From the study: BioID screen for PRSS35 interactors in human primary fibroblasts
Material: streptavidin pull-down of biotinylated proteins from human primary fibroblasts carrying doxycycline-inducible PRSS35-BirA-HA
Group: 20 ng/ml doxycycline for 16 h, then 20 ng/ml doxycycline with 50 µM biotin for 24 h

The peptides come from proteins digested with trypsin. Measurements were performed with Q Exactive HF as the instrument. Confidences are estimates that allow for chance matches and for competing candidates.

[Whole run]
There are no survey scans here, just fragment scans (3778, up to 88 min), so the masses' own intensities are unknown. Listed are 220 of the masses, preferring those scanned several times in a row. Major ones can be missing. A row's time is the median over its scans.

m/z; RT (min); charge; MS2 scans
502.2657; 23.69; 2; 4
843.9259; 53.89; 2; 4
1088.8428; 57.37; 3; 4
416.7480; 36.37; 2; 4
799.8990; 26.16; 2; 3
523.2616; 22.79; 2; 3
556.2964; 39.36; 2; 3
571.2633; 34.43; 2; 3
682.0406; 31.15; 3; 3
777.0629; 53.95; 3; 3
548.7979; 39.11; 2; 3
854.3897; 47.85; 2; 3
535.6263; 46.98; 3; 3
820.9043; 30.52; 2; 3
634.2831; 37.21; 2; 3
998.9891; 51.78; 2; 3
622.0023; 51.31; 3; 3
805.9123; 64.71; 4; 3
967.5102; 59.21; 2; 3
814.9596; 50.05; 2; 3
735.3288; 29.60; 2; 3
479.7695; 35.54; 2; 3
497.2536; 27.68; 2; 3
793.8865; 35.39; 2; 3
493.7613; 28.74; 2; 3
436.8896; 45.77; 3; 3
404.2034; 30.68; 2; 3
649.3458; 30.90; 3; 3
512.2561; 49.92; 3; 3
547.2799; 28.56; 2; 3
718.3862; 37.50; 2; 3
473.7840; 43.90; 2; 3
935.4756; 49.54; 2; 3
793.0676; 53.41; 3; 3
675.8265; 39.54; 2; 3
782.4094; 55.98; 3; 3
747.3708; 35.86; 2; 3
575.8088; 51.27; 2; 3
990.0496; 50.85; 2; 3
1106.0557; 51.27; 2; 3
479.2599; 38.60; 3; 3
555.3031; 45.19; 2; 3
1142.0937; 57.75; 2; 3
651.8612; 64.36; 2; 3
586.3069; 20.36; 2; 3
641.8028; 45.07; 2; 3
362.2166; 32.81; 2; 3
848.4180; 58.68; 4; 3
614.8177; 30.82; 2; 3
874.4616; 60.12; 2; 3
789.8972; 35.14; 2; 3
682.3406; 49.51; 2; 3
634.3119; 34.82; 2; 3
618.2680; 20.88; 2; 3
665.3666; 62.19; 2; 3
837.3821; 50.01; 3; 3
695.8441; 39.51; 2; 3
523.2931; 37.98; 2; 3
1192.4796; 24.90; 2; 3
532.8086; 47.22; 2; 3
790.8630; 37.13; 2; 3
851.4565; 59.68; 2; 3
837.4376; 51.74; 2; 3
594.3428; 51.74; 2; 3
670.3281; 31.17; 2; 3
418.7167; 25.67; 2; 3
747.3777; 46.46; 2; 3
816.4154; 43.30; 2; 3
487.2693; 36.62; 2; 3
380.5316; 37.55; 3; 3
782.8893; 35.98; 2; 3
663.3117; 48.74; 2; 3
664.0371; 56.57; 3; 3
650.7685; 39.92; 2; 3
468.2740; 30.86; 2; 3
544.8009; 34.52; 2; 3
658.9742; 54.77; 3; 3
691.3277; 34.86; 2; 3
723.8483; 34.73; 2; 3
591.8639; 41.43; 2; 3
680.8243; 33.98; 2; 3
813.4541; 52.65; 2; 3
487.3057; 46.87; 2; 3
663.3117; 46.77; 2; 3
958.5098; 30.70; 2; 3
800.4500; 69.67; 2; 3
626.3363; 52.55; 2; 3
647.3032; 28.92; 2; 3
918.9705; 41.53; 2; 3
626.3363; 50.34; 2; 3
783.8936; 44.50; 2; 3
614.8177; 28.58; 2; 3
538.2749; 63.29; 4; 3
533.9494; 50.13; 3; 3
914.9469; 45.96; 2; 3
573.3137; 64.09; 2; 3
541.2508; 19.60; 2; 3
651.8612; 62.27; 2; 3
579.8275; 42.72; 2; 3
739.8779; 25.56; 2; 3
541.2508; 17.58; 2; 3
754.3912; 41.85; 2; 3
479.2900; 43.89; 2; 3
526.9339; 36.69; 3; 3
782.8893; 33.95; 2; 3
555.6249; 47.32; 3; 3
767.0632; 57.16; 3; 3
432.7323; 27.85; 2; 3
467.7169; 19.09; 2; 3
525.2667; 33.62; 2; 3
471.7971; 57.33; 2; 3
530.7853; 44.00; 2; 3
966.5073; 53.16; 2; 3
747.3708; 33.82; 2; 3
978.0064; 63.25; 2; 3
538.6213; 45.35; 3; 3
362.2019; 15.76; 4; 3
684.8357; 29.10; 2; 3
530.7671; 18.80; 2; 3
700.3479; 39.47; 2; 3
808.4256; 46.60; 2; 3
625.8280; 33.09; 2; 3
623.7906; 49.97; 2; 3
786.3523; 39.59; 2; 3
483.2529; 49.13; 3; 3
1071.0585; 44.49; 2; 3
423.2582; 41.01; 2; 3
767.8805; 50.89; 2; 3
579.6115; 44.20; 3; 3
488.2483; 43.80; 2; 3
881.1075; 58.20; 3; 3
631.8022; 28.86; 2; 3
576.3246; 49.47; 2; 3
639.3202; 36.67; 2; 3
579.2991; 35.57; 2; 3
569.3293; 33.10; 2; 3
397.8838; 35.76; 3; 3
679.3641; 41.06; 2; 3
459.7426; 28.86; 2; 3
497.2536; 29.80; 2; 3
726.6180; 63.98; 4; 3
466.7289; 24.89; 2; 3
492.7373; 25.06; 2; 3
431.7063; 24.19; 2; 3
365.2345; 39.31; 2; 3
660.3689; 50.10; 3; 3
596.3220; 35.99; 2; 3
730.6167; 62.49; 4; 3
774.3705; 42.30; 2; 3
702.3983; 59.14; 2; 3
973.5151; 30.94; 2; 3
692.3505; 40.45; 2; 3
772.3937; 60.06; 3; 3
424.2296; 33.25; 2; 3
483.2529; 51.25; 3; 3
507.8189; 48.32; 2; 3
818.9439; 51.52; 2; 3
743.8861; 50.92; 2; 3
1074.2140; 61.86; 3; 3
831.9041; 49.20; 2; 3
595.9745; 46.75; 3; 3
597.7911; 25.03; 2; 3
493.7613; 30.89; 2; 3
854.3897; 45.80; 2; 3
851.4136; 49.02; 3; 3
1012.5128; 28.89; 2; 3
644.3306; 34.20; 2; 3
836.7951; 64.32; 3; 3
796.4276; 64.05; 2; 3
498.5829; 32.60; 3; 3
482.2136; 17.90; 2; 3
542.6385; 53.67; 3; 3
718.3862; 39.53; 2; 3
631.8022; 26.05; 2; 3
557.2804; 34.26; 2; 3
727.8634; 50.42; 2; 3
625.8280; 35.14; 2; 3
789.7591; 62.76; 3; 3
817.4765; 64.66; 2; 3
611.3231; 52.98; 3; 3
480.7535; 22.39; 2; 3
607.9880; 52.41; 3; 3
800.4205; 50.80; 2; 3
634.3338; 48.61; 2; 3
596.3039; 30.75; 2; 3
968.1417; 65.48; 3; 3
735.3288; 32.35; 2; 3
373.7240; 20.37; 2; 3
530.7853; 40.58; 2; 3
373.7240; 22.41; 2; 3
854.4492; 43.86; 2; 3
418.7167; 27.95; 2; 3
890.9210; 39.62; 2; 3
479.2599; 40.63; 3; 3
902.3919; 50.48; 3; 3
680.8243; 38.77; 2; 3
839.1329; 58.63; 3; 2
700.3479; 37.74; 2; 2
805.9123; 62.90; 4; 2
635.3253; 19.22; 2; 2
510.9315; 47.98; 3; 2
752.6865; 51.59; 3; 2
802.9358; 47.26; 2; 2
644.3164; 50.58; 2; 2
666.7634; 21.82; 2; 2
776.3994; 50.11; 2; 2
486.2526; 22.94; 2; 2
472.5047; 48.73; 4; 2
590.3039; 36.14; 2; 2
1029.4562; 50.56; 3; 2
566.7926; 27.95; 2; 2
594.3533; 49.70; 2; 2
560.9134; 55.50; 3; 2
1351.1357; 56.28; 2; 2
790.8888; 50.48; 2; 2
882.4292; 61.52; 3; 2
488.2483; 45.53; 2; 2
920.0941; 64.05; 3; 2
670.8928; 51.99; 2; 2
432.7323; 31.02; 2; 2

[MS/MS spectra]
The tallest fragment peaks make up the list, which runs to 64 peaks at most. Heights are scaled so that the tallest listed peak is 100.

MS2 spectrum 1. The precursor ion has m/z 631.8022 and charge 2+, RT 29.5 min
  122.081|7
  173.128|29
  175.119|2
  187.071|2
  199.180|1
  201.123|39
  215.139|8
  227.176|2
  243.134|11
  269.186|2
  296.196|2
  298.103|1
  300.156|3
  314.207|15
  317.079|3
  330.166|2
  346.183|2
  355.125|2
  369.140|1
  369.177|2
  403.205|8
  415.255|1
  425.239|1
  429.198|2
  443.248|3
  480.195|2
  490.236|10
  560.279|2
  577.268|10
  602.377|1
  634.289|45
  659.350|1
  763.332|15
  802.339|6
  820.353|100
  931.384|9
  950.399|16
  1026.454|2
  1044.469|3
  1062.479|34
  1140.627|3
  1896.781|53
Call: SLLEGEGSSGGGGR (prob. 99%)
Ion assignments:
  122.081|7 "?"
  173.128|29 "a2"
  175.119|2 "y1"
  187.071|2 "EG internal"
  199.180|1 "LL-CO internal"
  201.123|39 "b2"
  215.139|8 "LE-CO internal"
  227.176|2 "LL internal"
  243.134|11 "LE internal"
  269.186|2 "?"
  296.196|2 "b3-H2O"
  298.103|1 "?"
  300.156|3 "LEG internal"
  314.207|15 "b3"
  317.079|3 "?"
  330.166|2 "?"
  346.183|2 "y4"
  355.125|2 "?"
  369.140|1 "?"
  369.177|2 "?"
  403.205|8 "y5"
  415.255|1 "a4"
  425.239|1 "b4-H2O"
  429.198|2 "LEGE internal"
  443.248|3 "b4"
  480.195|2 "?"
  490.236|10 "y6"
  560.279|2 "?"
  577.268|10 "y7"
  602.377|1 "?"
  634.289|45 "y8"
  659.350|1 "?"
  763.332|15 "y9"
  802.339|6 "y10-H2O"
  820.353|100 "y10"
  931.384|9 "y11-H2O"
  950.399|16 "?"
  1026.454|2 "?"
  1044.469|3 "y12-H2O"
  1062.479|34 "y12"
  1140.627|3 "?"
  1896.781|53 "?"

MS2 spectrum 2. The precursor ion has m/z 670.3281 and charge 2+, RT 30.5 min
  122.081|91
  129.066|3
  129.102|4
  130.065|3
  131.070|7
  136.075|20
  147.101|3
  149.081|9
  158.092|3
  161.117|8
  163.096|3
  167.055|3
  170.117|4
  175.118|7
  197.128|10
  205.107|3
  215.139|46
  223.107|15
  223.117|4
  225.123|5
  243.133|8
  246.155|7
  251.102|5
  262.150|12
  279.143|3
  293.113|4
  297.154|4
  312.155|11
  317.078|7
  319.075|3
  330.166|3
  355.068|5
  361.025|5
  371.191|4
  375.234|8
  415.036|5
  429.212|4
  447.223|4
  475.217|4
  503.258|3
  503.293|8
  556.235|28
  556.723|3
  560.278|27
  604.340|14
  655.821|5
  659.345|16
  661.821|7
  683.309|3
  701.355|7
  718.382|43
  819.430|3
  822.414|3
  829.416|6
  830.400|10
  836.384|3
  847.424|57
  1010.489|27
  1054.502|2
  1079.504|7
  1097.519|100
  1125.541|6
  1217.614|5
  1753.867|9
Call: EISYENTQISR (prob. 99%)
Ion assignments:
  122.081|91 "?"
  129.066|3 "?"
  129.102|4 "?"
  130.065|3 "?"
  131.070|7 "?"
  136.075|20 "immonium Y"
  147.101|3 "?"
  149.081|9 "?"
  158.092|3 "y1-NH3"
  161.117|8 "?"
  163.096|3 "?"
  167.055|3 "?"
  170.117|4 "?"
  175.118|7 "y1"
  197.128|10 "?"
  205.107|3 "?"
  215.139|46 "a2"
  223.107|15 "SY-CO internal"
  223.117|4 "?"
  225.123|5 "b2-H2O"
  243.133|8 "b2"
  246.155|7 "?"
  251.102|5 "SY internal"
  262.150|12 "y2"
  279.143|3 "?"
  293.113|4 "YE internal"
  297.154|4 "?"
  312.155|11 "b3-H2O"
  317.078|7 "?"
  319.075|3 "?"
  330.166|3 "b3"
  355.068|5 "?"
  361.025|5 "?"
  371.191|4 "?"
  375.234|8 "y3"
  415.036|5 "?"
  429.212|4 "?"
  447.223|4 "?"
  475.217|4 "b4-H2O"
  503.258|3 "?"
  503.293|8 "y4"
  556.235|28 "?"
  556.723|3 "?"
  560.278|27 "?"
  604.340|14 "y5"
  655.821|5 "?"
  659.345|16 "?"
  661.821|7 "?"
  683.309|3 "?"
  701.355|7 "y6-NH3"
  718.382|43 "y6"
  819.430|3 "?"
  822.414|3 "?"
  829.416|6 "y7-H2O"
  830.400|10 "y7-NH3"
  836.384|3 "?"
  847.424|57 "y7"
  1010.489|27 "y8"
  1054.502|2 "?"
  1079.504|7 "y9-H2O"
  1097.519|100 "y9"
  1125.541|6 "?"
  1217.614|5 "?"
  1753.867|9 "?"

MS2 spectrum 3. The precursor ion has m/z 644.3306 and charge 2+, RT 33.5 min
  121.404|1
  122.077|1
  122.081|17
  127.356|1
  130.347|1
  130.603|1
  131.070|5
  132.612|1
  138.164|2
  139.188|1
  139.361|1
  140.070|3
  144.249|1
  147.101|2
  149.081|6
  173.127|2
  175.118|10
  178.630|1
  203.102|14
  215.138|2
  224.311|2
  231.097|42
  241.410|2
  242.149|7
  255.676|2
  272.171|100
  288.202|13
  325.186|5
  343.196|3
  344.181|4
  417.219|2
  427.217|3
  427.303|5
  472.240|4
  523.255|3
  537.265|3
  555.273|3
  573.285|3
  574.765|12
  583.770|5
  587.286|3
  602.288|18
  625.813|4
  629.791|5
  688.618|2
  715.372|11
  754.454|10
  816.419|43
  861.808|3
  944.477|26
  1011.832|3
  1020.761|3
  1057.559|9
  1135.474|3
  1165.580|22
Call: TELQTITNDPR (prob. 99%)
Ion assignments:
  121.404|1 "?"
  122.077|1 "?"
  122.081|17 "?"
  127.356|1 "?"
  130.347|1 "?"
  130.603|1 "?"
  131.070|5 "?"
  132.612|1 "?"
  138.164|2 "?"
  139.188|1 "?"
  139.361|1 "?"
  140.070|3 "?"
  144.249|1 "?"
  147.101|2 "?"
  149.081|6 "?"
  173.127|2 "?"
  175.118|10 "y1"
  178.630|1 "?"
  203.102|14 "a2"
  215.138|2 "TI internal"
  224.311|2 "?"
  231.097|42 "b2"
  241.410|2 "?"
  242.149|7 "LQ internal"
  255.676|2 "?"
  272.171|100 "y2"
  288.202|13 "?"
  325.186|5 "LQT-H2O internal"
  343.196|3 "LQT internal"
  344.181|4 "b3"
  417.219|2 "?"
  427.217|3 "?"
  427.303|5 "?"
  472.240|4 "b4"
  523.255|3 "?"
  537.265|3 "?"
  555.273|3 "b5-H2O"
  573.285|3 "b5"
  574.765|12 "?"
  583.770|5 "?"
  587.286|3 "?"
  602.288|18 "y5"
  625.813|4 "?"
  629.791|5 "?"
  688.618|2 "?"
  715.372|11 "y6"
  754.454|10 "?"
  816.419|43 "y7"
  861.808|3 "?"
  944.477|26 "y8"
  1011.832|3 "?"
  1020.761|3 "?"
  1057.559|9 "y9"
  1135.474|3 "?"
  1165.580|22 "?"

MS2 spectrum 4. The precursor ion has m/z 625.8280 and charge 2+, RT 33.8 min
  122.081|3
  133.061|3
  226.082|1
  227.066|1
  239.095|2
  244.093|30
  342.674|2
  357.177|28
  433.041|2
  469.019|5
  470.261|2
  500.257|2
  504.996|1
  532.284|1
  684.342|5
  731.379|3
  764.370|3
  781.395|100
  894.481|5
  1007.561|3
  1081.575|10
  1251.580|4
Call: DQLLPPSPNNR (prob. 99%)
Ion assignments:
  122.081|3 "?"
  133.061|3 "?"
  226.082|1 "b2-H2O"
  227.066|1 "b2-NH3"
  239.095|2 "?"
  244.093|30 "b2"
  342.674|2 "y6^2+"
  357.177|28 "b3"
  433.041|2 "?"
  469.019|5 "?"
  470.261|2 "b4"
  500.257|2 "y4"
  504.996|1 "?"
  532.284|1 "?"
  684.342|5 "y6"
  731.379|3 "?"
  764.370|3 "y7-NH3"
  781.395|100 "y7"
  894.481|5 "y8"
  1007.561|3 "y9"
  1081.575|10 "?"
  1251.580|4 "?"

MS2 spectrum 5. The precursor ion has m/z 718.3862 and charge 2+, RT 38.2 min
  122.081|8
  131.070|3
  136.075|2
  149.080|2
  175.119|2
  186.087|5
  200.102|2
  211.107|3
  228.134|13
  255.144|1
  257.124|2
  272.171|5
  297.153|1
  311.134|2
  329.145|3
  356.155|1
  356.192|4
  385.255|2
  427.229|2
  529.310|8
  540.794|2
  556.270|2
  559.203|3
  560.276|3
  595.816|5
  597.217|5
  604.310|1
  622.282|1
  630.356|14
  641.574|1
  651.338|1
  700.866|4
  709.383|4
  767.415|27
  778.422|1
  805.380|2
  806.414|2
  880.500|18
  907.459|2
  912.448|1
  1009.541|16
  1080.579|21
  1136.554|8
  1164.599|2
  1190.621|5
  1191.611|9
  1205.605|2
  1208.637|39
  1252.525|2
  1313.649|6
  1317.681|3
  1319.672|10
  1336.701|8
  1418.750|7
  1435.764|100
Call: VQQAELHTGSLPR (prob. 99%)
Ion assignments:
  122.081|8 "?"
  131.070|3 "?"
  136.075|2 "?"
  149.080|2 "?"
  175.119|2 "y1"
  186.087|5 "?"
  200.102|2 "QA internal"
  211.107|3 "b2-NH3"
  228.134|13 "b2"
  255.144|1 "y2-NH3"
  257.124|2 "QQ internal"
  272.171|5 "y2"
  297.153|1 "?"
  311.134|2 "QAE-H2O internal"
  329.145|3 "QAE internal"
  356.155|1 "?"
  356.192|4 "b3"
  385.255|2 "y3"
  427.229|2 "b4"
  529.310|8 "y5"
  540.794|2 "y10^2+"
  556.270|2 "b5"
  559.203|3 "?"
  560.276|3 "?"
  595.816|5 "y11-H2O^2+"
  597.217|5 "?"
  604.310|1 "?"
  622.282|1 "?"
  630.356|14 "y6"
  641.574|1 "?"
  651.338|1 "?"
  700.866|4 "?"
  709.383|4 "prec-H2O^2+"
  767.415|27 "y7"
  778.422|1 "a7"
  805.380|2 "?"
  806.414|2 "b7"
  880.500|18 "y8"
  907.459|2 "b8"
  912.448|1 "?"
  1009.541|16 "y9"
  1080.579|21 "y10"
  1136.554|8 "?"
  1164.599|2 "b11"
  1190.621|5 "y11-H2O"
  1191.611|9 "y11-NH3"
  1205.605|2 "?"
  1208.637|39 "y11"
  1252.525|2 "?"
  1313.649|6 "?"
  1317.681|3 "?"
  1319.672|10 "y12-NH3"
  1336.701|8 "y12"
  1418.750|7 "?"
  1435.764|100 "prec"

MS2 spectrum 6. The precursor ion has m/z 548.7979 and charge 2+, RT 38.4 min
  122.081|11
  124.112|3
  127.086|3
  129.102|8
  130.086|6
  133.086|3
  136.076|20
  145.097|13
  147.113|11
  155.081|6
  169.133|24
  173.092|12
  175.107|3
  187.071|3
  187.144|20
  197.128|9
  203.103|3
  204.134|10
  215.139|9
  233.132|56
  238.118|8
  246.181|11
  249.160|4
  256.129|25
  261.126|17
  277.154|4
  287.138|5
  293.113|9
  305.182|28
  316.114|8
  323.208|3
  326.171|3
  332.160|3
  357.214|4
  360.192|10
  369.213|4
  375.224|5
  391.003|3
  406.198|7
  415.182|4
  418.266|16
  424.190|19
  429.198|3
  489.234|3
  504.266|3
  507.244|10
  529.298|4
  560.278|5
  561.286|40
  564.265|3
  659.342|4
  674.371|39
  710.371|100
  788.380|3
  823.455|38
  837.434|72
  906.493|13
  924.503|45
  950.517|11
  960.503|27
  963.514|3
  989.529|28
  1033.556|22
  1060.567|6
Call: IYLSDSLTGK (prob. 90%)
Ion assignments:
  122.081|11 "?"
  124.112|3 "?"
  127.086|3 "?"
  129.102|8 "y1-H2O"
  130.086|6 "y1-NH3"
  133.086|3 "?"
  136.076|20 "immonium Y"
  145.097|13 "?"
  147.113|11 "y1"
  155.081|6 "?"
  169.133|24 "?"
  173.092|12 "?"
  175.107|3 "?"
  187.071|3 "?"
  187.144|20 "?"
  197.128|9 "?"
  203.103|3 "?"
  204.134|10 "y2"
  215.139|9 "?"
  233.132|56 "?"
  238.118|8 "?"
  246.181|11 "?"
  249.160|4 "a2"
  256.129|25 "?"
  261.126|17 "?"
  277.154|4 "b2"
  287.138|5 "?"
  293.113|9 "?"
  305.182|28 "y3"
  316.114|8 "?"
  323.208|3 "?"
  326.171|3 "?"
  332.160|3 "?"
  357.214|4 "?"
  360.192|10 "?"
  369.213|4 "?"
  375.224|5 "?"
  391.003|3 "?"
  406.198|7 "?"
  415.182|4 "?"
  418.266|16 "y4"
  424.190|19 "?"
  429.198|3 "?"
  489.234|3 "?"
  504.266|3 "?"
  507.244|10 "?"
  529.298|4 "?"
  560.278|5 "?"
  561.286|40 "?"
  564.265|3 "?"
  659.342|4 "?"
  674.371|39 "?"
  710.371|100 "?"
  788.380|3 "?"
  823.455|38 "?"
  837.434|72 "?"
  906.493|13 "?"
  924.503|45 "?"
  950.517|11 "?"
  960.503|27 "?"
  963.514|3 "?"
  989.529|28 "?"
  1033.556|22 "?"
  1060.567|6 "?"

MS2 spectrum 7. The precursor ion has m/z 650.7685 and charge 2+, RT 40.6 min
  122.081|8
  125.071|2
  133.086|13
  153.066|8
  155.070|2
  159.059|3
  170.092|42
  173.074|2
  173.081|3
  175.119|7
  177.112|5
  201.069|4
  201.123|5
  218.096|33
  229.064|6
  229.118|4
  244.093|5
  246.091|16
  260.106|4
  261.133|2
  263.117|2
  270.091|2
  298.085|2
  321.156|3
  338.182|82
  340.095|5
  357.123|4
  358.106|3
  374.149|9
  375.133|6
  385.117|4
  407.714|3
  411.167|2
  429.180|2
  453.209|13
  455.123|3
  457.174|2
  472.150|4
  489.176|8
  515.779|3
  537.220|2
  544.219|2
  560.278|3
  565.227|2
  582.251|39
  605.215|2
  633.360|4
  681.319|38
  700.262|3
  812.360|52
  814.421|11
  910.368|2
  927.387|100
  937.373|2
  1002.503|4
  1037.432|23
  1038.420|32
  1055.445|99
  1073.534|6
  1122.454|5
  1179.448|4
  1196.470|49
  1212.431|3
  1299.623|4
Call: NMQDMVEDYR (prob. 99%)
Ion assignments:
  122.081|8 "?"
  125.071|2 "?"
  133.086|13 "?"
  153.066|8 "?"
  155.070|2 "?"
  159.059|3 "?"
  170.092|42 "?"
  173.074|2 "?"
  173.081|3 "?"
  175.119|7 "y1"
  177.112|5 "?"
  201.069|4 "?"
  201.123|5 "VE-CO internal"
  218.096|33 "a2"
  229.064|6 "b2-NH3"
  229.118|4 "VE internal"
  244.093|5 "QD internal"
  246.091|16 "b2"
  260.106|4 "MQ internal"
  261.133|2 "?"
  263.117|2 "?"
  270.091|2 "?"
  298.085|2 "?"
  321.156|3 "y2-NH3"
  338.182|82 "y2"
  340.095|5 "?"
  357.123|4 "b3-NH3"
  358.106|3 "?"
  374.149|9 "b3"
  375.133|6 "MQD internal"
  385.117|4 "?"
  407.714|3 "?"
  411.167|2 "?"
  429.180|2 "?"
  453.209|13 "y3"
  455.123|3 "?"
  457.174|2 "?"
  472.150|4 "b4-NH3"
  489.176|8 "b4"
  515.779|3 "?"
  537.220|2 "?"
  544.219|2 "?"
  560.278|3 "?"
  565.227|2 "y4-NH3"
  582.251|39 "y4"
  605.215|2 "?"
  633.360|4 "?"
  681.319|38 "y5"
  700.262|3 "?"
  812.360|52 "y6"
  814.421|11 "?"
  910.368|2 "y7-NH3"
  927.387|100 "y7"
  937.373|2 "?"
  1002.503|4 "?"
  1037.432|23 "y8-H2O"
  1038.420|32 "y8-NH3"
  1055.445|99 "y8"
  1073.534|6 "?"
  1122.454|5 "?"
  1179.448|4 "?"
  1196.470|49 "?"
  1212.431|3 "?"
  1299.623|4 "?"

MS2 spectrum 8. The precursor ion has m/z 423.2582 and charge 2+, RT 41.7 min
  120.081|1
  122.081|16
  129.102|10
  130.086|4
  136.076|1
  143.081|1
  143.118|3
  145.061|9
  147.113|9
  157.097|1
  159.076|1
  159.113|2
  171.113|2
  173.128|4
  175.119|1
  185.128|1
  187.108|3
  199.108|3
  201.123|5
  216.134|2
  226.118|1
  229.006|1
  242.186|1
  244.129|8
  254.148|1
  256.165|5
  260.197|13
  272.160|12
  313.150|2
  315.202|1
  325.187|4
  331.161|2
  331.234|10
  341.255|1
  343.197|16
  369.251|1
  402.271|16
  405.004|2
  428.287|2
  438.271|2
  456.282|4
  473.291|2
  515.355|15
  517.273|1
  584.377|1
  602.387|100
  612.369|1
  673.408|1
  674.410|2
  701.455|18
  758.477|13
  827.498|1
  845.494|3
Call: SGVSLAALK (prob. 99%)
Ion assignments:
  120.081|1 "?"
  122.081|16 "?"
  129.102|10 "y1-H2O"
  130.086|4 "y1-NH3"
  136.076|1 "?"
  143.081|1 "AA internal"
  143.118|3 "?"
  145.061|9 "b2"
  147.113|9 "y1"
  157.097|1 "GV internal"
  159.076|1 "?"
  159.113|2 "VS-CO internal"
  171.113|2 "?"
  173.128|4 "SL-CO internal"
  175.119|1 "?"
  185.128|1 "LA internal"
  187.108|3 "VS internal"
  199.108|3 "?"
  201.123|5 "SL internal"
  216.134|2 "a3"
  226.118|1 "b3-H2O"
  229.006|1 "?"
  242.186|1 "y2-H2O"
  244.129|8 "b3"
  254.148|1 "SLA-H2O internal"
  256.165|5 "LAA internal"
  260.197|13 "y2"
  272.160|12 "SLA internal"
  313.150|2 "b4-H2O"
  315.202|1 "?"
  325.187|4 "?"
  331.161|2 "b4"
  331.234|10 "y3"
  341.255|1 "?"
  343.197|16 "SLAA internal"
  369.251|1 "LAAL internal"
  402.271|16 "y4"
  405.004|2 "?"
  428.287|2 "?"
  438.271|2 "?"
  456.282|4 "?"
  473.291|2 "?"
  515.355|15 "y5"
  517.273|1 "?"
  584.377|1 "y6-H2O"
  602.387|100 "y6"
  612.369|1 "?"
  673.408|1 "?"
  674.410|2 "?"
  701.455|18 "y7"
  758.477|13 "y8"
  827.498|1 "?"
  845.494|3 "?"

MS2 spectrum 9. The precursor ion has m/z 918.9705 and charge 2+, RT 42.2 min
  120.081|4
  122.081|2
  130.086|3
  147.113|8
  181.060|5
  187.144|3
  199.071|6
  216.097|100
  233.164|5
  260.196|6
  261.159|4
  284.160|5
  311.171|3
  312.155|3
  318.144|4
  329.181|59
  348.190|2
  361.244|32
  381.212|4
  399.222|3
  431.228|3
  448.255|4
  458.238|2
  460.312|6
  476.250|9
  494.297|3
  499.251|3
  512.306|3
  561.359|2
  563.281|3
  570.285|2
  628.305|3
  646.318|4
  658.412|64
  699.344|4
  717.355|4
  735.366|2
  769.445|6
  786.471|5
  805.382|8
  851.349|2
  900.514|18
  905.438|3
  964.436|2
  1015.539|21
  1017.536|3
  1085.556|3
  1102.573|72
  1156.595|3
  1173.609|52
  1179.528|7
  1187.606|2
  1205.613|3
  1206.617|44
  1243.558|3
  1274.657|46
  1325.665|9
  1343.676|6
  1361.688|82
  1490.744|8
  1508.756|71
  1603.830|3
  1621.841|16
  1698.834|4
Call: SQIFSTASDNQPTVTIK (prob. 99%)
Ion assignments:
  120.081|4 "immonium F"
  122.081|2 "?"
  130.086|3 "y1-NH3"
  147.113|8 "y1"
  181.060|5 "?"
  187.144|3 "?"
  199.071|6 "b2-NH3"
  216.097|100 "b2"
  233.164|5 "IF-CO internal"
  260.196|6 "y2"
  261.159|4 "IF internal"
  284.160|5 "?"
  311.171|3 "b3-H2O"
  312.155|3 "b3-NH3"
  318.144|4 "?"
  329.181|59 "b3"
  348.190|2 "IFS internal"
  361.244|32 "y3"
  381.212|4 "?"
  399.222|3 "PTVT internal"
  431.228|3 "?"
  448.255|4 "a4"
  458.238|2 "b4-H2O"
  460.312|6 "y4"
  476.250|9 "b4"
  494.297|3 "?"
  499.251|3 "?"
  512.306|3 "PTVTI internal"
  561.359|2 "y5"
  563.281|3 "b5"
  570.285|2 "?"
  628.305|3 "?"
  646.318|4 "b6-H2O"
  658.412|64 "y6"
  699.344|4 "?"
  717.355|4 "b7-H2O"
  735.366|2 "b7"
  769.445|6 "y7-NH3"
  786.471|5 "y7"
  805.382|8 "?"
  851.349|2 "?"
  900.514|18 "y8"
  905.438|3 "?"
  964.436|2 "?"
  1015.539|21 "y9"
  1017.536|3 "?"
  1085.556|3 "?"
  1102.573|72 "y10"
  1156.595|3 "?"
  1173.609|52 "y11"
  1179.528|7 "b11"
  1187.606|2 "?"
  1205.613|3 "?"
  1206.617|44 "?"
  1243.558|3 "?"
  1274.657|46 "y12"
  1325.665|9 "?"
  1343.676|6 "y13-H2O"
  1361.688|82 "y13"
  1490.744|8 "y14-H2O"
  1508.756|71 "y14"
  1603.830|3 "y15-H2O"
  1621.841|16 "y15"
  1698.834|4 "?"

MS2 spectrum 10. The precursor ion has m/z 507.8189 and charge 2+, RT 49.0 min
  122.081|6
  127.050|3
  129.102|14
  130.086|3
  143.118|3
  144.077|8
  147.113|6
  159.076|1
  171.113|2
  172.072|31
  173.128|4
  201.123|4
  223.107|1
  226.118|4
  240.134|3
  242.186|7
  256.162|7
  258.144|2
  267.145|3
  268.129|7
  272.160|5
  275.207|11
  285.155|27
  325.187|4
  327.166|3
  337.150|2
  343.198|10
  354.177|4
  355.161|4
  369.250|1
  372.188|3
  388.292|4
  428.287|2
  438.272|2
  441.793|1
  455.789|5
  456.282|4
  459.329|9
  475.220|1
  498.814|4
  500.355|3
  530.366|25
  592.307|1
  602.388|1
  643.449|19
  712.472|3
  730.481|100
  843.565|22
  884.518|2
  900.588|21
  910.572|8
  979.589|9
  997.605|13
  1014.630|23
Call: NGLSLAALKK (prob. 99%)
Ion assignments:
  122.081|6 "?"
  127.050|3 "?"
  129.102|14 "y1-H2O"
  130.086|3 "y1-NH3"
  143.118|3 "GL-CO internal"
  144.077|8 "a2"
  147.113|6 "y1"
  159.076|1 "?"
  171.113|2 "GL internal"
  172.072|31 "b2"
  173.128|4 "LS-CO internal"
  201.123|4 "LS internal"
  223.107|1 "?"
  226.118|4 "?"
  240.134|3 "GLS-H2O internal"
  242.186|7 "LK internal"
  256.162|7 "?"
  258.144|2 "GLS internal"
  267.145|3 "b3-H2O"
  268.129|7 "b3-NH3"
  272.160|5 "SLA internal"
  275.207|11 "y2"
  285.155|27 "b3"
  325.187|4 "?"
  327.166|3 "?"
  337.150|2 "?"
  343.198|10 "SLAA internal"
  354.177|4 "b4-H2O"
  355.161|4 "b4-NH3"
  369.250|1 "LAAL internal"
  372.188|3 "b4"
  388.292|4 "y3"
  428.287|2 "?"
  438.272|2 "?"
  441.793|1 "y9-H2O^2+"
  455.789|5 "?"
  456.282|4 "?"
  459.329|9 "y4"
  475.220|1 "?"
  498.814|4 "prec-H2O^2+"
  500.355|3 "?"
  530.366|25 "y5"
  592.307|1 "?"
  602.388|1 "?"
  643.449|19 "y6"
  712.472|3 "y7-H2O"
  730.481|100 "y7"
  843.565|22 "y8"
  884.518|2 "?"
  900.588|21 "y9"
  910.572|8 "?"
  979.589|9 "?"
  997.605|13 "?"
  1014.630|23 "prec"

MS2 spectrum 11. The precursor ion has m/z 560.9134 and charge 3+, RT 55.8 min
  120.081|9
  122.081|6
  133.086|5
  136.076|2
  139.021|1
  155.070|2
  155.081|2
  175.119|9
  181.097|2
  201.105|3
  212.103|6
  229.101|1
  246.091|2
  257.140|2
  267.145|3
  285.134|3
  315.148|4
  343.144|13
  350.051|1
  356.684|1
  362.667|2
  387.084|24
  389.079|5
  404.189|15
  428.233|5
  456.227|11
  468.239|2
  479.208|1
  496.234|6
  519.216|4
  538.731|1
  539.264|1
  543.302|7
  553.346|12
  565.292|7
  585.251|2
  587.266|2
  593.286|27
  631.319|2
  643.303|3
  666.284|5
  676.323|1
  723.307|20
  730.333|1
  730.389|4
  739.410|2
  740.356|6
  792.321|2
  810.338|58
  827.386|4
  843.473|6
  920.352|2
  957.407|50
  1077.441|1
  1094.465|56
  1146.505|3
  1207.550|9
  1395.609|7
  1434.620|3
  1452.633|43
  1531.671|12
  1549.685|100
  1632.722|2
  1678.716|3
Call: MPGGMIHFSGFDNDR (prob. 99%)
Ion assignments:
  120.081|9 "immonium F"
  122.081|6 "?"
  133.086|5 "?"
  136.076|2 "?"
  139.021|1 "?"
  155.070|2 "?"
  155.081|2 "PG internal"
  175.119|9 "y1"
  181.097|2 "?"
  201.105|3 "a2"
  212.103|6 "PGG internal"
  229.101|1 "b2"
  246.091|2 "GGM internal"
  257.140|2 "HF-CO internal"
  267.145|3 "?"
  285.134|3 "HF internal"
  315.148|4 "a4"
  343.144|13 "b4"
  350.051|1 "?"
  356.684|1 "?"
  362.667|2 "b7^2+"
  387.084|24 "?"
  389.079|5 "?"
  404.189|15 "y3"
  428.233|5 "?"
  456.227|11 "PGGMI internal"
  468.239|2 "?"
  479.208|1 "y8^2+"
  496.234|6 "?"
  519.216|4 "y4"
  538.731|1 "y9-H2O^2+"
  539.264|1 "?"
  543.302|7 "?"
  553.346|12 "?"
  565.292|7 "?"
  585.251|2 "?"
  587.266|2 "b6"
  593.286|27 "PGGMIH internal"
  631.319|2 "?"
  643.303|3 "?"
  666.284|5 "y5"
  676.323|1 "?"
  723.307|20 "y6"
  730.333|1 "?"
  730.389|4 "?"
  739.410|2 "?"
  740.356|6 "?"
  792.321|2 "y7-H2O"
  810.338|58 "y7"
  827.386|4 "?"
  843.473|6 "?"
  920.352|2 "?"
  957.407|50 "y8"
  1077.441|1 "y9-NH3"
  1094.465|56 "y9"
  1146.505|3 "?"
  1207.550|9 "y10"
  1395.609|7 "y12"
  1434.620|3 "y13-H2O"
  1452.633|43 "y13"
  1531.671|12 "y14-H2O"
  1549.685|100 "y14"
  1632.722|2 "?"
  1678.716|3 "?"

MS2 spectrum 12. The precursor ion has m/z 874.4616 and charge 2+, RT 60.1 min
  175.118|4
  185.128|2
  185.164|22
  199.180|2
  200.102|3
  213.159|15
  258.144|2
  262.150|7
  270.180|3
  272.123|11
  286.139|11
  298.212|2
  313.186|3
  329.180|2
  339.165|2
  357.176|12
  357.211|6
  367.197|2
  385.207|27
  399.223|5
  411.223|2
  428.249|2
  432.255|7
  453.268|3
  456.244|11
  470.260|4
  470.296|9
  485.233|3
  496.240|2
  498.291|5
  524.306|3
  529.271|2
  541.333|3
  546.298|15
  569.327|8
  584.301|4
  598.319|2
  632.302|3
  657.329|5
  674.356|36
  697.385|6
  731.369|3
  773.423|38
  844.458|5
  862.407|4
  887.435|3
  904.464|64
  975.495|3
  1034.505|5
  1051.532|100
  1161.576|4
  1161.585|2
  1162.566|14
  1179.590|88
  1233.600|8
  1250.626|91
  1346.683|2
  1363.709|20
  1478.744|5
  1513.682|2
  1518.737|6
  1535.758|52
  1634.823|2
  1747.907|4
Call: IVGDLAQFMVQNGLSR (prob. 99%)
Ion assignments:
  175.118|4 "y1"
  185.128|2 "LA internal"
  185.164|22 "a2"
  199.180|2 "?"
  200.102|3 "AQ internal"
  213.159|15 "b2"
  258.144|2 "GLS internal"
  262.150|7 "y2"
  270.180|3 "b3"
  272.123|11 "VGD internal"
  286.139|11 "GDL internal"
  298.212|2 "?"
  313.186|3 "LAQ internal"
  329.180|2 "?"
  339.165|2 "?"
  357.176|12 "GDLA internal"
  357.211|6 "a4"
  367.197|2 "b4-H2O"
  385.207|27 "b4"
  399.223|5 "?"
  411.223|2 "?"
  428.249|2 "?"
  432.255|7 "y4"
  453.268|3 "?"
  456.244|11 "?"
  470.260|4 "?"
  470.296|9 "a5"
  485.233|3 "?"
  496.240|2 "?"
  498.291|5 "b5"
  524.306|3 "?"
  529.271|2 "y5-NH3"
  541.333|3 "a6"
  546.298|15 "y5"
  569.327|8 "b6"
  584.301|4 "?"
  598.319|2 "?"
  632.302|3 "?"
  657.329|5 "y6-NH3"
  674.356|36 "y6"
  697.385|6 "b7"
  731.369|3 "?"
  773.423|38 "y7"
  844.458|5 "b8"
  862.407|4 "?"
  887.435|3 "y8-NH3"
  904.464|64 "y8"
  975.495|3 "b9"
  1034.505|5 "y9-NH3"
  1051.532|100 "y9"
  1161.576|4 "?"
  1161.585|2 "y10-H2O"
  1162.566|14 "y10-NH3"
  1179.590|88 "y10"
  1233.600|8 "y11-NH3"
  1250.626|91 "y11"
  1346.683|2 "y12-NH3"
  1363.709|20 "y12"
  1478.744|5 "y13"
  1513.682|2 "?"
  1518.737|6 "y14-NH3"
  1535.758|52 "y14"
  1634.823|2 "y15"
  1747.907|4 "prec"

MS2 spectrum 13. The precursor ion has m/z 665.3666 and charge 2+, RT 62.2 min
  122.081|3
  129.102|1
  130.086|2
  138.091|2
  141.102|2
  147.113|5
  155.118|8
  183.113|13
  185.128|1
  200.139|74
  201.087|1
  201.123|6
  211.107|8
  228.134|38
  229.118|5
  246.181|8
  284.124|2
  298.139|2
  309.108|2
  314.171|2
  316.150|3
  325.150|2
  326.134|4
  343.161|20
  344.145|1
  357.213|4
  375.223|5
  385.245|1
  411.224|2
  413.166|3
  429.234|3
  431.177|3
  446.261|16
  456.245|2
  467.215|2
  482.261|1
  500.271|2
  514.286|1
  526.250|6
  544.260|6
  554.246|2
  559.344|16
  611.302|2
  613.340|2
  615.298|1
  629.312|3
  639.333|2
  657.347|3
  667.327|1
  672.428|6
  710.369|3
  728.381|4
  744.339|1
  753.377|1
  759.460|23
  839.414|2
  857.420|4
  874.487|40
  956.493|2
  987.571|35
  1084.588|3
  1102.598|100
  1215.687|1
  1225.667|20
Call: NLDLDSIIAEVK (prob. 99%)
Ion assignments:
  122.081|3 "?"
  129.102|1 "y1-H2O"
  130.086|2 "y1-NH3"
  138.091|2 "?"
  141.102|2 "?"
  147.113|5 "y1"
  155.118|8 "?"
  183.113|13 "SI-H2O internal"
  185.128|1 "IA internal"
  200.139|74 "a2"
  201.087|1 "AE internal"
  201.123|6 "SI internal"
  211.107|8 "b2-NH3"
  228.134|38 "b2"
  229.118|5 "LD internal"
  246.181|8 "y2"
  284.124|2 "?"
  298.139|2 "LDS-H2O internal"
  309.108|2 "?"
  314.171|2 "IAE internal"
  316.150|3 "LDS internal"
  325.150|2 "b3-H2O"
  326.134|4 "b3-NH3"
  343.161|20 "b3"
  344.145|1 "DLD internal"
  357.213|4 "y3-H2O"
  375.223|5 "y3"
  385.245|1 "SIIA internal"
  411.224|2 "?"
  413.166|3 "?"
  429.234|3 "y4-NH3"
  431.177|3 "DLDS internal"
  446.261|16 "y4"
  456.245|2 "b4"
  467.215|2 "?"
  482.261|1 "?"
  500.271|2 "?"
  514.286|1 "?"
  526.250|6 "?"
  544.260|6 "?"
  554.246|2 "b5-NH3"
  559.344|16 "y5"
  611.302|2 "?"
  613.340|2 "?"
  615.298|1 "?"
  629.312|3 "?"
  639.333|2 "?"
  657.347|3 "?"
  667.327|1 "?"
  672.428|6 "y6"
  710.369|3 "?"
  728.381|4 "?"
  744.339|1 "?"
  753.377|1 "b7-H2O"
  759.460|23 "y7"
  839.414|2 "?"
  857.420|4 "?"
  874.487|40 "y8"
  956.493|2 "?"
  987.571|35 "y9"
  1084.588|3 "y10-H2O"
  1102.598|100 "y10"
  1215.687|1 "y11"
  1225.667|20 "?"

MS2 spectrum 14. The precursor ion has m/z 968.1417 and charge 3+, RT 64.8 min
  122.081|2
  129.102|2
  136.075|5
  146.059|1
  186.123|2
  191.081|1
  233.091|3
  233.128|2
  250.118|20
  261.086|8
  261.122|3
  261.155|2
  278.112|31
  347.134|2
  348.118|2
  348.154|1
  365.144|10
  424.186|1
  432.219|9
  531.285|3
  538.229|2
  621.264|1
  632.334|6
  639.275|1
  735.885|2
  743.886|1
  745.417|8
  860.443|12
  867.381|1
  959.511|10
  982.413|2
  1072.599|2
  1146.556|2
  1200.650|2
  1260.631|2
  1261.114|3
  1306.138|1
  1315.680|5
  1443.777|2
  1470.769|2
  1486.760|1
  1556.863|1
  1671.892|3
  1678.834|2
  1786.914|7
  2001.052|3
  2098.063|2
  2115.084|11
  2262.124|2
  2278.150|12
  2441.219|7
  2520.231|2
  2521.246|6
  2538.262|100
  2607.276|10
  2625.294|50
Call: NYSPYYNTIDDLKDQIVDLTVGNNK (prob. 99%)
Ion assignments:
  122.081|2 "?"
  129.102|2 "y1-H2O"
  136.075|5 "immonium Y"
  146.059|1 "?"
  186.123|2 "?"
  191.081|1 "?"
  233.091|3 "?"
  233.128|2 "PY-CO internal"
  250.118|20 "a2"
  261.086|8 "b2-NH3"
  261.122|3 "PY internal"
  261.155|2 "y2"
  278.112|31 "b2"
  347.134|2 "b3-H2O"
  348.118|2 "b3-NH3"
  348.154|1 "YSP internal"
  365.144|10 "b3"
  424.186|1 "PYY internal"
  432.219|9 "y4"
  531.285|3 "y5"
  538.229|2 "PYYN internal"
  621.264|1 "?"
  632.334|6 "y6"
  639.275|1 "PYYNT internal"
  735.885|2 "?"
  743.886|1 "?"
  745.417|8 "y7"
  860.443|12 "y8"
  867.381|1 "?"
  959.511|10 "y9"
  982.413|2 "?"
  1072.599|2 "y10"
  1146.556|2 "?"
  1200.650|2 "y11"
  1260.631|2 "y22-H2O^2+"
  1261.114|3 "y22-NH3^2+"
  1306.138|1 "?"
  1315.680|5 "y12"
  1443.777|2 "y13"
  1470.769|2 "?"
  1486.760|1 "?"
  1556.863|1 "y14"
  1671.892|3 "y15"
  1678.834|2 "?"
  1786.914|7 "y16"
  2001.052|3 "y18"
  2098.063|2 "y19-NH3"
  2115.084|11 "y19"
  2262.124|2 "?"
  2278.150|12 "y20"
  2441.219|7 "y21"
  2520.231|2 "y22-H2O"
  2521.246|6 "y22-NH3"
  2538.262|100 "y22"
  2607.276|10 "y23-H2O"
  2625.294|50 "y23"

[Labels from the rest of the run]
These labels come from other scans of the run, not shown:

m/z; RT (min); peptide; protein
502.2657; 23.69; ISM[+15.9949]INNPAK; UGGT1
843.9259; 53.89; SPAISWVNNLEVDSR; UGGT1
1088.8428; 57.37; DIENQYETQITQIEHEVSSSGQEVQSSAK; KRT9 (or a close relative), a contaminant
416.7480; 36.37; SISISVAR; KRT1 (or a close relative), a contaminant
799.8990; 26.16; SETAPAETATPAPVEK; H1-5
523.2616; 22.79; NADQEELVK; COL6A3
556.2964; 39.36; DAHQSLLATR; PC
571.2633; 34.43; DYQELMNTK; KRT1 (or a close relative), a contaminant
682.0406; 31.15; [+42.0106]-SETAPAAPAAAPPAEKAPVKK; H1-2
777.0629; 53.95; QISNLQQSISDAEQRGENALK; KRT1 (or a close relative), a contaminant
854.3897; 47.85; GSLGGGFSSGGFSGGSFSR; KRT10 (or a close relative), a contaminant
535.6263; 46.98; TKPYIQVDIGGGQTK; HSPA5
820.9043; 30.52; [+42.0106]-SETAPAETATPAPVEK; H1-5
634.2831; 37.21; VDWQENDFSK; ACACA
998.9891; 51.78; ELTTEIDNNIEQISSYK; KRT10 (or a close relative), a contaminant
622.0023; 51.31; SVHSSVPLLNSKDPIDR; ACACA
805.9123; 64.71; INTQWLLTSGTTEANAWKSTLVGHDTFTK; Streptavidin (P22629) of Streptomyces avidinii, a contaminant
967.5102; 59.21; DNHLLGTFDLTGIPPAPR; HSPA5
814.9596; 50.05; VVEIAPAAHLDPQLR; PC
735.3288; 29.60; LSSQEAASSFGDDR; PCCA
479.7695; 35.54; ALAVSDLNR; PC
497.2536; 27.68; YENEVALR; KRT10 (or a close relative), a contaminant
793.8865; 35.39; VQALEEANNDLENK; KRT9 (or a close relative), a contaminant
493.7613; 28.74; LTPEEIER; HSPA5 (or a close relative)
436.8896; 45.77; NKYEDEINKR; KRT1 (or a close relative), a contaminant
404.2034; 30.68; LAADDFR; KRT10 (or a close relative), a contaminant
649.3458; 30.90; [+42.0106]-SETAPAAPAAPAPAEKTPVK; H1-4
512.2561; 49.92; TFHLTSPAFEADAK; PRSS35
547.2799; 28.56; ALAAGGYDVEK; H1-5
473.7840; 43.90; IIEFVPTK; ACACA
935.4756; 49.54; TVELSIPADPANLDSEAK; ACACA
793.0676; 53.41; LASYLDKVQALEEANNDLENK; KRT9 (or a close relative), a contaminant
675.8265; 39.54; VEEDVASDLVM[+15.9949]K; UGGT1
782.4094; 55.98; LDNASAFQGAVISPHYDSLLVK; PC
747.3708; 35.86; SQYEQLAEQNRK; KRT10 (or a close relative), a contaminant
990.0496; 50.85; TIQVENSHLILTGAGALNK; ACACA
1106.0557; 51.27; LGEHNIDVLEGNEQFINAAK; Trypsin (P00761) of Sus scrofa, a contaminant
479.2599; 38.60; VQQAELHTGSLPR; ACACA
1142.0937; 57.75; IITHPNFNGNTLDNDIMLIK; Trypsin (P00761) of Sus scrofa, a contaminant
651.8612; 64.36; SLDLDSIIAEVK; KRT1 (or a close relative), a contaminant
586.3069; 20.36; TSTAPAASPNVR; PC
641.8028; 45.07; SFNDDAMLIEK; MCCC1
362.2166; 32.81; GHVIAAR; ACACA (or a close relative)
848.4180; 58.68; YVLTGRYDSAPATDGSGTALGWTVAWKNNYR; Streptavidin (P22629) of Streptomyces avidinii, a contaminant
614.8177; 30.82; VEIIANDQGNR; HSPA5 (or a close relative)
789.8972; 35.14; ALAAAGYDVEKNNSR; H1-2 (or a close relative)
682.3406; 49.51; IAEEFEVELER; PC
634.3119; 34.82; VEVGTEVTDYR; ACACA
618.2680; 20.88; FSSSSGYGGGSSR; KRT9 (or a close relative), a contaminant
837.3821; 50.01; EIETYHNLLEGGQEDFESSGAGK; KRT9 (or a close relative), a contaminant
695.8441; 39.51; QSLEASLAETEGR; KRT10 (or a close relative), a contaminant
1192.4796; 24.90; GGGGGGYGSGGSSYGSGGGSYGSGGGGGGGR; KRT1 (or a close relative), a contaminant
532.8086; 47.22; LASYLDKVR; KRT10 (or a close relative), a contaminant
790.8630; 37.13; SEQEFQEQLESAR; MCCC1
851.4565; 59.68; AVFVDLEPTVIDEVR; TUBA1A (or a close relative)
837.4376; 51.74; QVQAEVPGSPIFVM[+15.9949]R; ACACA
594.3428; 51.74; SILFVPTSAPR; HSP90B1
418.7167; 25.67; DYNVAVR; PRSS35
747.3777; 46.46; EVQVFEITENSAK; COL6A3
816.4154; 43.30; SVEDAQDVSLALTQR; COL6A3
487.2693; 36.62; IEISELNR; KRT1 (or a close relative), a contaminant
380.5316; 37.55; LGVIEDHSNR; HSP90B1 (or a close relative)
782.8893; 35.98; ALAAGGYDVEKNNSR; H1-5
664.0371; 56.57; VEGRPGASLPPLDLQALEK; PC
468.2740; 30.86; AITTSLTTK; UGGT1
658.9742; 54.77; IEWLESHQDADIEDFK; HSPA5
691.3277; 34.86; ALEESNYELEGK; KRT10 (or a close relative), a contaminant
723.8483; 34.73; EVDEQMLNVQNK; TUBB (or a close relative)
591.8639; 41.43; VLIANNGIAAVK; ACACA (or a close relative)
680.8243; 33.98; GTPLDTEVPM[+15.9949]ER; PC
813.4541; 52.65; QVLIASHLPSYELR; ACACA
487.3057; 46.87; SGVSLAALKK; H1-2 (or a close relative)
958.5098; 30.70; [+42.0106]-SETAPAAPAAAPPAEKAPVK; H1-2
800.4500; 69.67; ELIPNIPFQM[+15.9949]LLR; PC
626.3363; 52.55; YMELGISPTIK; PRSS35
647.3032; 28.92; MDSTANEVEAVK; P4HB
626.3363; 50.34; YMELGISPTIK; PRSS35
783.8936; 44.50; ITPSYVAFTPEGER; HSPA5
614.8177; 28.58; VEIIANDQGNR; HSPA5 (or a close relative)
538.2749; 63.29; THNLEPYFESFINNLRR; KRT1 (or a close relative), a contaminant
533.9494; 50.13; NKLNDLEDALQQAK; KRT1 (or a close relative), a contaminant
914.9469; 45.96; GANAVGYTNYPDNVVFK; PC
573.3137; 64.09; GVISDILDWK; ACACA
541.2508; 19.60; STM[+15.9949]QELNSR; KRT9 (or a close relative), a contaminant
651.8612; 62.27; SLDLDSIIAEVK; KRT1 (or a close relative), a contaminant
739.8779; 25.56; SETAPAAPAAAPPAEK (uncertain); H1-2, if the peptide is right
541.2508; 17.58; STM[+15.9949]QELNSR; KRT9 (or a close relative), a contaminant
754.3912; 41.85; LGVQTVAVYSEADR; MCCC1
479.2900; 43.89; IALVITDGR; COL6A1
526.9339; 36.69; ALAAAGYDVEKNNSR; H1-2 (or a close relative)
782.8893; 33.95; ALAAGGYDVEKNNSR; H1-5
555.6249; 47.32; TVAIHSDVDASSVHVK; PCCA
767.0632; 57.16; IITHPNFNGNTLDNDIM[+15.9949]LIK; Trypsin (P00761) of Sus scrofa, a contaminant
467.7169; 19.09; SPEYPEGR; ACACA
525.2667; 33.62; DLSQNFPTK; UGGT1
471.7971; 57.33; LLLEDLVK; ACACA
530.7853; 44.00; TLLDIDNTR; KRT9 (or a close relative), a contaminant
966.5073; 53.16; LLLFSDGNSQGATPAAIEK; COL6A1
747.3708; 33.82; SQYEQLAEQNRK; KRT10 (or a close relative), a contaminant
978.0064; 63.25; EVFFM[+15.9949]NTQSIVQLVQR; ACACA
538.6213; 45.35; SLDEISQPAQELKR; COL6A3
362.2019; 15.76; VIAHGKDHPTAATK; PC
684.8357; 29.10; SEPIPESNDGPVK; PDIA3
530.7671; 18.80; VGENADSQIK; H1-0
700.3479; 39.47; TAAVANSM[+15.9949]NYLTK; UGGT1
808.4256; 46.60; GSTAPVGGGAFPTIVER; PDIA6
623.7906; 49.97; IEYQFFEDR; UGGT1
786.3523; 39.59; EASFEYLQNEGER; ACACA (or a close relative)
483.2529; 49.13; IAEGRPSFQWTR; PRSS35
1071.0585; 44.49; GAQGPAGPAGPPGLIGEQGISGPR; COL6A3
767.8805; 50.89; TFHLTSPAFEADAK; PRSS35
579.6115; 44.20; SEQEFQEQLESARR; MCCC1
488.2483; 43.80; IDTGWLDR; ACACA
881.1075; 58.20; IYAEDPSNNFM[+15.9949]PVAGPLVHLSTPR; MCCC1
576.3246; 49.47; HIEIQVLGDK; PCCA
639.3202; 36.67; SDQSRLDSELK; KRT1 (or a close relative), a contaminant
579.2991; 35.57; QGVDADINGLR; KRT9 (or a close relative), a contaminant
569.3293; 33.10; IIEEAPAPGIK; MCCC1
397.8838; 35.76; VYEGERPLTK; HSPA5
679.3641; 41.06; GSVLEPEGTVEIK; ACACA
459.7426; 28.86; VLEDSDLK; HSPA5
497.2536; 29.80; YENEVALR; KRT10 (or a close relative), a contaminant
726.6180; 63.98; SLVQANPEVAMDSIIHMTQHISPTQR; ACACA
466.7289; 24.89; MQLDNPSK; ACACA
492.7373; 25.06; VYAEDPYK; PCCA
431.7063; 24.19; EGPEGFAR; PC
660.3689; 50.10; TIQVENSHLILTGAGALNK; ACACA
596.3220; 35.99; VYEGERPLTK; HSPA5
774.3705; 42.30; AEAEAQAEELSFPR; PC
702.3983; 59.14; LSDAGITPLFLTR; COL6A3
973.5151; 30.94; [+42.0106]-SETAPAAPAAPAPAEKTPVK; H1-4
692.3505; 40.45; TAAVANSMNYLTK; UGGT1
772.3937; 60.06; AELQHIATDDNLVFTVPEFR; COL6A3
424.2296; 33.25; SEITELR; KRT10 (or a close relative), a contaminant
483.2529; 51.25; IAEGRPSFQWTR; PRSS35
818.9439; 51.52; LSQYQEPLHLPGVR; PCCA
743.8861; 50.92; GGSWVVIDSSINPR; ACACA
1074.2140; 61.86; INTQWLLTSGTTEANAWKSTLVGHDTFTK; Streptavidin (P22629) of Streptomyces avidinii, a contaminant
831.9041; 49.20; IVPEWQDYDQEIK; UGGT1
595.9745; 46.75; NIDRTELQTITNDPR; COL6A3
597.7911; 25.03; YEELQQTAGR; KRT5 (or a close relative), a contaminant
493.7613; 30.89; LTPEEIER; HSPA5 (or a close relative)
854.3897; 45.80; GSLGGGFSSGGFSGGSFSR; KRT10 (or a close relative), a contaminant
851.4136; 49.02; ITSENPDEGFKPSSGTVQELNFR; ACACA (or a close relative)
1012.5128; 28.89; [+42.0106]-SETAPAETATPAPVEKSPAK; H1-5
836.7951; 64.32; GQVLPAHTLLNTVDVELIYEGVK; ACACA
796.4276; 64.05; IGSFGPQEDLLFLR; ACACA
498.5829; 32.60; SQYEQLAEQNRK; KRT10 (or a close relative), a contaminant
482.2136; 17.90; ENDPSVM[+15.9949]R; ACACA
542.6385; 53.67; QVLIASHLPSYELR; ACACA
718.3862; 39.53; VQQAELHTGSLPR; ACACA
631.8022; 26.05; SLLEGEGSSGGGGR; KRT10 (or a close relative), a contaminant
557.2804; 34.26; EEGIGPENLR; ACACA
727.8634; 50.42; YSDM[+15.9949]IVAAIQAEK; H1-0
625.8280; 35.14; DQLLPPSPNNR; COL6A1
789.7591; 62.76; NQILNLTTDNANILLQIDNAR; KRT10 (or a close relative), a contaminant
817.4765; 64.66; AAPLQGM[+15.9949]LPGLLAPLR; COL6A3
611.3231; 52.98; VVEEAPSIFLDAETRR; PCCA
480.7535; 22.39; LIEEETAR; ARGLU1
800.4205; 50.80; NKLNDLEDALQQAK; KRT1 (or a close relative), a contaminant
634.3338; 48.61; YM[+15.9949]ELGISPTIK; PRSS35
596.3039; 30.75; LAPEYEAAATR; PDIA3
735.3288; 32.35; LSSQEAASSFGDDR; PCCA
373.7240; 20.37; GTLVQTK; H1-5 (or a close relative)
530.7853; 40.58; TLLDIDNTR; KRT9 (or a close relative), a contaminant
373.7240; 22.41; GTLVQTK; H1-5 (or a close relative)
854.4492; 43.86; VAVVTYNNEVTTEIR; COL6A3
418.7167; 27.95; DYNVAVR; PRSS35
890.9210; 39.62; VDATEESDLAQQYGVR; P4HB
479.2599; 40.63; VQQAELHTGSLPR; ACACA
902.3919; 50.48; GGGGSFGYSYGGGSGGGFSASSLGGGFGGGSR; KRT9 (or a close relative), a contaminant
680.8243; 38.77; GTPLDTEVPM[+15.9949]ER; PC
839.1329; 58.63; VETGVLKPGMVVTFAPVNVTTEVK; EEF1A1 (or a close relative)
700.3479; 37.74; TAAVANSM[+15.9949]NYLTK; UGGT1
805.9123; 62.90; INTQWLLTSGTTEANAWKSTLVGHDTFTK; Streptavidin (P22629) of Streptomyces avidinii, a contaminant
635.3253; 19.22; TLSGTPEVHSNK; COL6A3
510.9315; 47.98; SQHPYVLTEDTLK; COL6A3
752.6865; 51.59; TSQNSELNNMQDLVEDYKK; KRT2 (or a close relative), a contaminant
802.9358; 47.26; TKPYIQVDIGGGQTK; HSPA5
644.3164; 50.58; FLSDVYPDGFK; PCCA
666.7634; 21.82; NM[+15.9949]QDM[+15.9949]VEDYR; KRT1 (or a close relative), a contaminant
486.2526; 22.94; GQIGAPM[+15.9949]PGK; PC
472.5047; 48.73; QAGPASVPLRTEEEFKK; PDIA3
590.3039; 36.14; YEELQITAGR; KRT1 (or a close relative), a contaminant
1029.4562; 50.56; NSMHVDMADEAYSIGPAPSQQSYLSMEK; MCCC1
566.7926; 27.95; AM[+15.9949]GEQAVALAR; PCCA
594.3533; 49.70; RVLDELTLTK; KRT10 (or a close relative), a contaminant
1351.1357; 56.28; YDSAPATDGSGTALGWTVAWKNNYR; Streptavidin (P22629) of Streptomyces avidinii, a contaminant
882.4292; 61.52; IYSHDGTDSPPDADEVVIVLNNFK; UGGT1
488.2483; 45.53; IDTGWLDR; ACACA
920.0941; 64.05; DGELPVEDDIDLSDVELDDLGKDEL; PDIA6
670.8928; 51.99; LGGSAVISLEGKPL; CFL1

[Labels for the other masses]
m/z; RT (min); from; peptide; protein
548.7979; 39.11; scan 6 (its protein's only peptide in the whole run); IYLSDSLTGK; ABI3BP (rests on one peptide)
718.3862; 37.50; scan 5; VQQAELHTGSLPR; ACACA
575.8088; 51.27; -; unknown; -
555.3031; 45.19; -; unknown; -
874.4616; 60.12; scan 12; IVGDLAQFMVQNGLSR; PC
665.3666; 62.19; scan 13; NLDLDSIIAEVK; KRT2 (or a close relative), a contaminant
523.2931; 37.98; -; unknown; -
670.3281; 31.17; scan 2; EISYENTQISR; UGGT1
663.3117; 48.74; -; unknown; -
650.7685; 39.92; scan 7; NMQDMVEDYR; KRT1 (or a close relative), a contaminant
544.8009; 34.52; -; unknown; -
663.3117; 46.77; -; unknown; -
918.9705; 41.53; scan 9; SQIFSTASDNQPTVTIK; HSPA5
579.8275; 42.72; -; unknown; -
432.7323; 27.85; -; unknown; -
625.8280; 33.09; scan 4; DQLLPPSPNNR; COL6A1
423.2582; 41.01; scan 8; SGVSLAALK; H1-2 (or a close relative)
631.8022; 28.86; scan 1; SLLEGEGSSGGGGR; KRT10 (or a close relative), a contaminant
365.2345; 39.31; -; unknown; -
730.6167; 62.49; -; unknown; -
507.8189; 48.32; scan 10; NGLSLAALKK; H1-5
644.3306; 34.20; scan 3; TELQTITNDPR; COL6A3
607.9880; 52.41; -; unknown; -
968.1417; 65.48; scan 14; NYSPYYNTIDDLKDQIVDLTVGNNK; KRT9 (or a close relative), a contaminant
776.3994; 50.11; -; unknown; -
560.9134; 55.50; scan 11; MPGGMIHFSGFDNDR; PRSS35
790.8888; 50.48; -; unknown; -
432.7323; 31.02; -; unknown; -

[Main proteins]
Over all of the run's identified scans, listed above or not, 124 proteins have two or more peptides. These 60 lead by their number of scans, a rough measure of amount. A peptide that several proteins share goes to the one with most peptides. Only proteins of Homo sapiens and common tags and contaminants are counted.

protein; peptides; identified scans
Streptavidin (P22629, Streptomyces avidinii), a common contaminant; 11; 433
Acetyl-CoA carboxylase 1 (ACACA, Q13085); 102; 338
Keratin, type II cytoskeletal 1 (KRT1, P04264), a common contaminant; 42; 239
Keratin, type I cytoskeletal 10 (KRT10, P13645), a common contaminant; 32; 225
Collagen alpha-3(VI) chain (COL6A3, P12111); 99; 204
Pyruvate carboxylase, mitochondrial (PC, P11498); 53; 197
Endoplasmic reticulum chaperone BiP (HSPA5, P11021); 41; 182
Keratin, type I cytoskeletal 9 (KRT9, P35527), a common contaminant; 25; 125
UDP-glucose:glycoprotein glucosyltransferase 1 (UGGT1, Q9NYU2); 44; 124
Propionyl-CoA carboxylase alpha chain, mitochondrial (PCCA, P05165); 35; 104
Inactive serine protease 35 (PRSS35, Q8N3Z0); 13; 101
Methylcrotonoyl-CoA carboxylase subunit alpha, mitochondrial (MCCC1, Q96RQ3); 23; 87
Endoplasmin (HSP90B1, P14625); 31; 74
Histone H1.5 (H1-5, P16401); 16; 65
Histone H1.2 (H1-2, P16403); 14; 65
Trypsin (P00761, Sus scrofa), a common contaminant; 5; 65
Keratin, type II cytoskeletal 2 epidermal (KRT2, P35908), a common contaminant; 28; 58
Collagen alpha-1(VI) chain (COL6A1, P12109); 20; 52
Protein disulfide-isomerase (P4HB, P07237); 20; 42
Protein disulfide-isomerase A3 (PDIA3, P30101); 16; 36
Cytoskeleton-associated protein 4 (CKAP4, Q07065); 17; 28
Collagen alpha-2(VI) chain (COL6A2, P12110); 16; 25
Protein disulfide-isomerase A4 (PDIA4, P13667); 16; 22
Keratin, type II cytoskeletal 5 (KRT5, P13647), a common contaminant; 15; 22
Calreticulin (CALR, P27797); 9; 21
Calumenin (CALU, O43852); 9; 20
Myosin-9 (MYH9, P35579); 17; 19
Histone H1.0 (H1-0, P07305); 8; 19
Collagen alpha-1(XII) chain (COL12A1, Q99715); 17; 18
Protein disulfide-isomerase A6 (PDIA6, Q15084); 11; 18
Elongation factor 1-alpha 1 (EEF1A1, P68104) (or a close relative); 9; 17
Tubulin alpha-1A chain (TUBA1A, Q71U36) (or a close relative); 9; 16
Keratin, type I cytoskeletal 14 (KRT14, P02533), a common contaminant; 9; 15
Collagen alpha-1(I) chain (COL1A1, P02452); 10; 14
Albumin (ALB, P02769, Bos taurus), a common contaminant; 9; 14
Tubulin beta chain (TUBB, P07437); 8; 13
Arginine and glutamate-rich protein 1 (ARGLU1, Q9NWB6); 5; 12
Ribosome-binding protein 1 (RRBP1, Q9P2E9); 10; 10
Hypoxia up-regulated protein 1 (HYOU1, Q9Y4L1); 9; 10
Nucleobindin-2 (NUCB2, P80303); 8; 10
Prolow-density lipoprotein receptor-related protein 1 (LRP1, Q07954); 9; 9
Actin, cytoplasmic 2 (ACTG1, P63261) (or a close relative); 7; 9
Histone H1.4 (H1-4, P10412); 4; 9
Filamin-A (FLNA, P21333); 8; 8
Keratin, type II cytoskeletal 6A (KRT6A, P02538), a common contaminant; 7; 8
Serpin H1 (SERPINH1, P50454); 6; 8
Reticulocalbin-2 (RCN2, Q14257); 6; 8
DnaJ homolog subfamily C member 3 (DNAJC3, Q13217); 6; 7
Vimentin (VIM, P08670); 6; 7
UDP-glucose:glycoprotein glucosyltransferase 2 (UGGT2, Q9NYU1); 6; 7
Hornerin (HRNR, Q86YZ3), a common contaminant; 6; 7
Histone H1.3 (H1-3, P16402); 4; 7
Collagen alpha-2(I) chain (COL1A2, P08123); 6; 6
Protein SON (SON, P18583); 5; 6
DnaJ homolog subfamily C member 10 (DNAJC10, Q8IXB1); 5; 5
E3 ubiquitin-protein ligase RBBP6 (RBBP6, Q7Z6E9); 5; 5
Cofilin-1 (CFL1, P23528); 4; 5
Transport and Golgi organization protein 1 homolog (MIA3, Q5JRA6); 4; 5
Collagen alpha-1(V) chain (COL5A1, P20908); 4; 5
Zinc finger CCHC domain-containing protein 17 (ZCCHC17, Q9NP64); 4; 5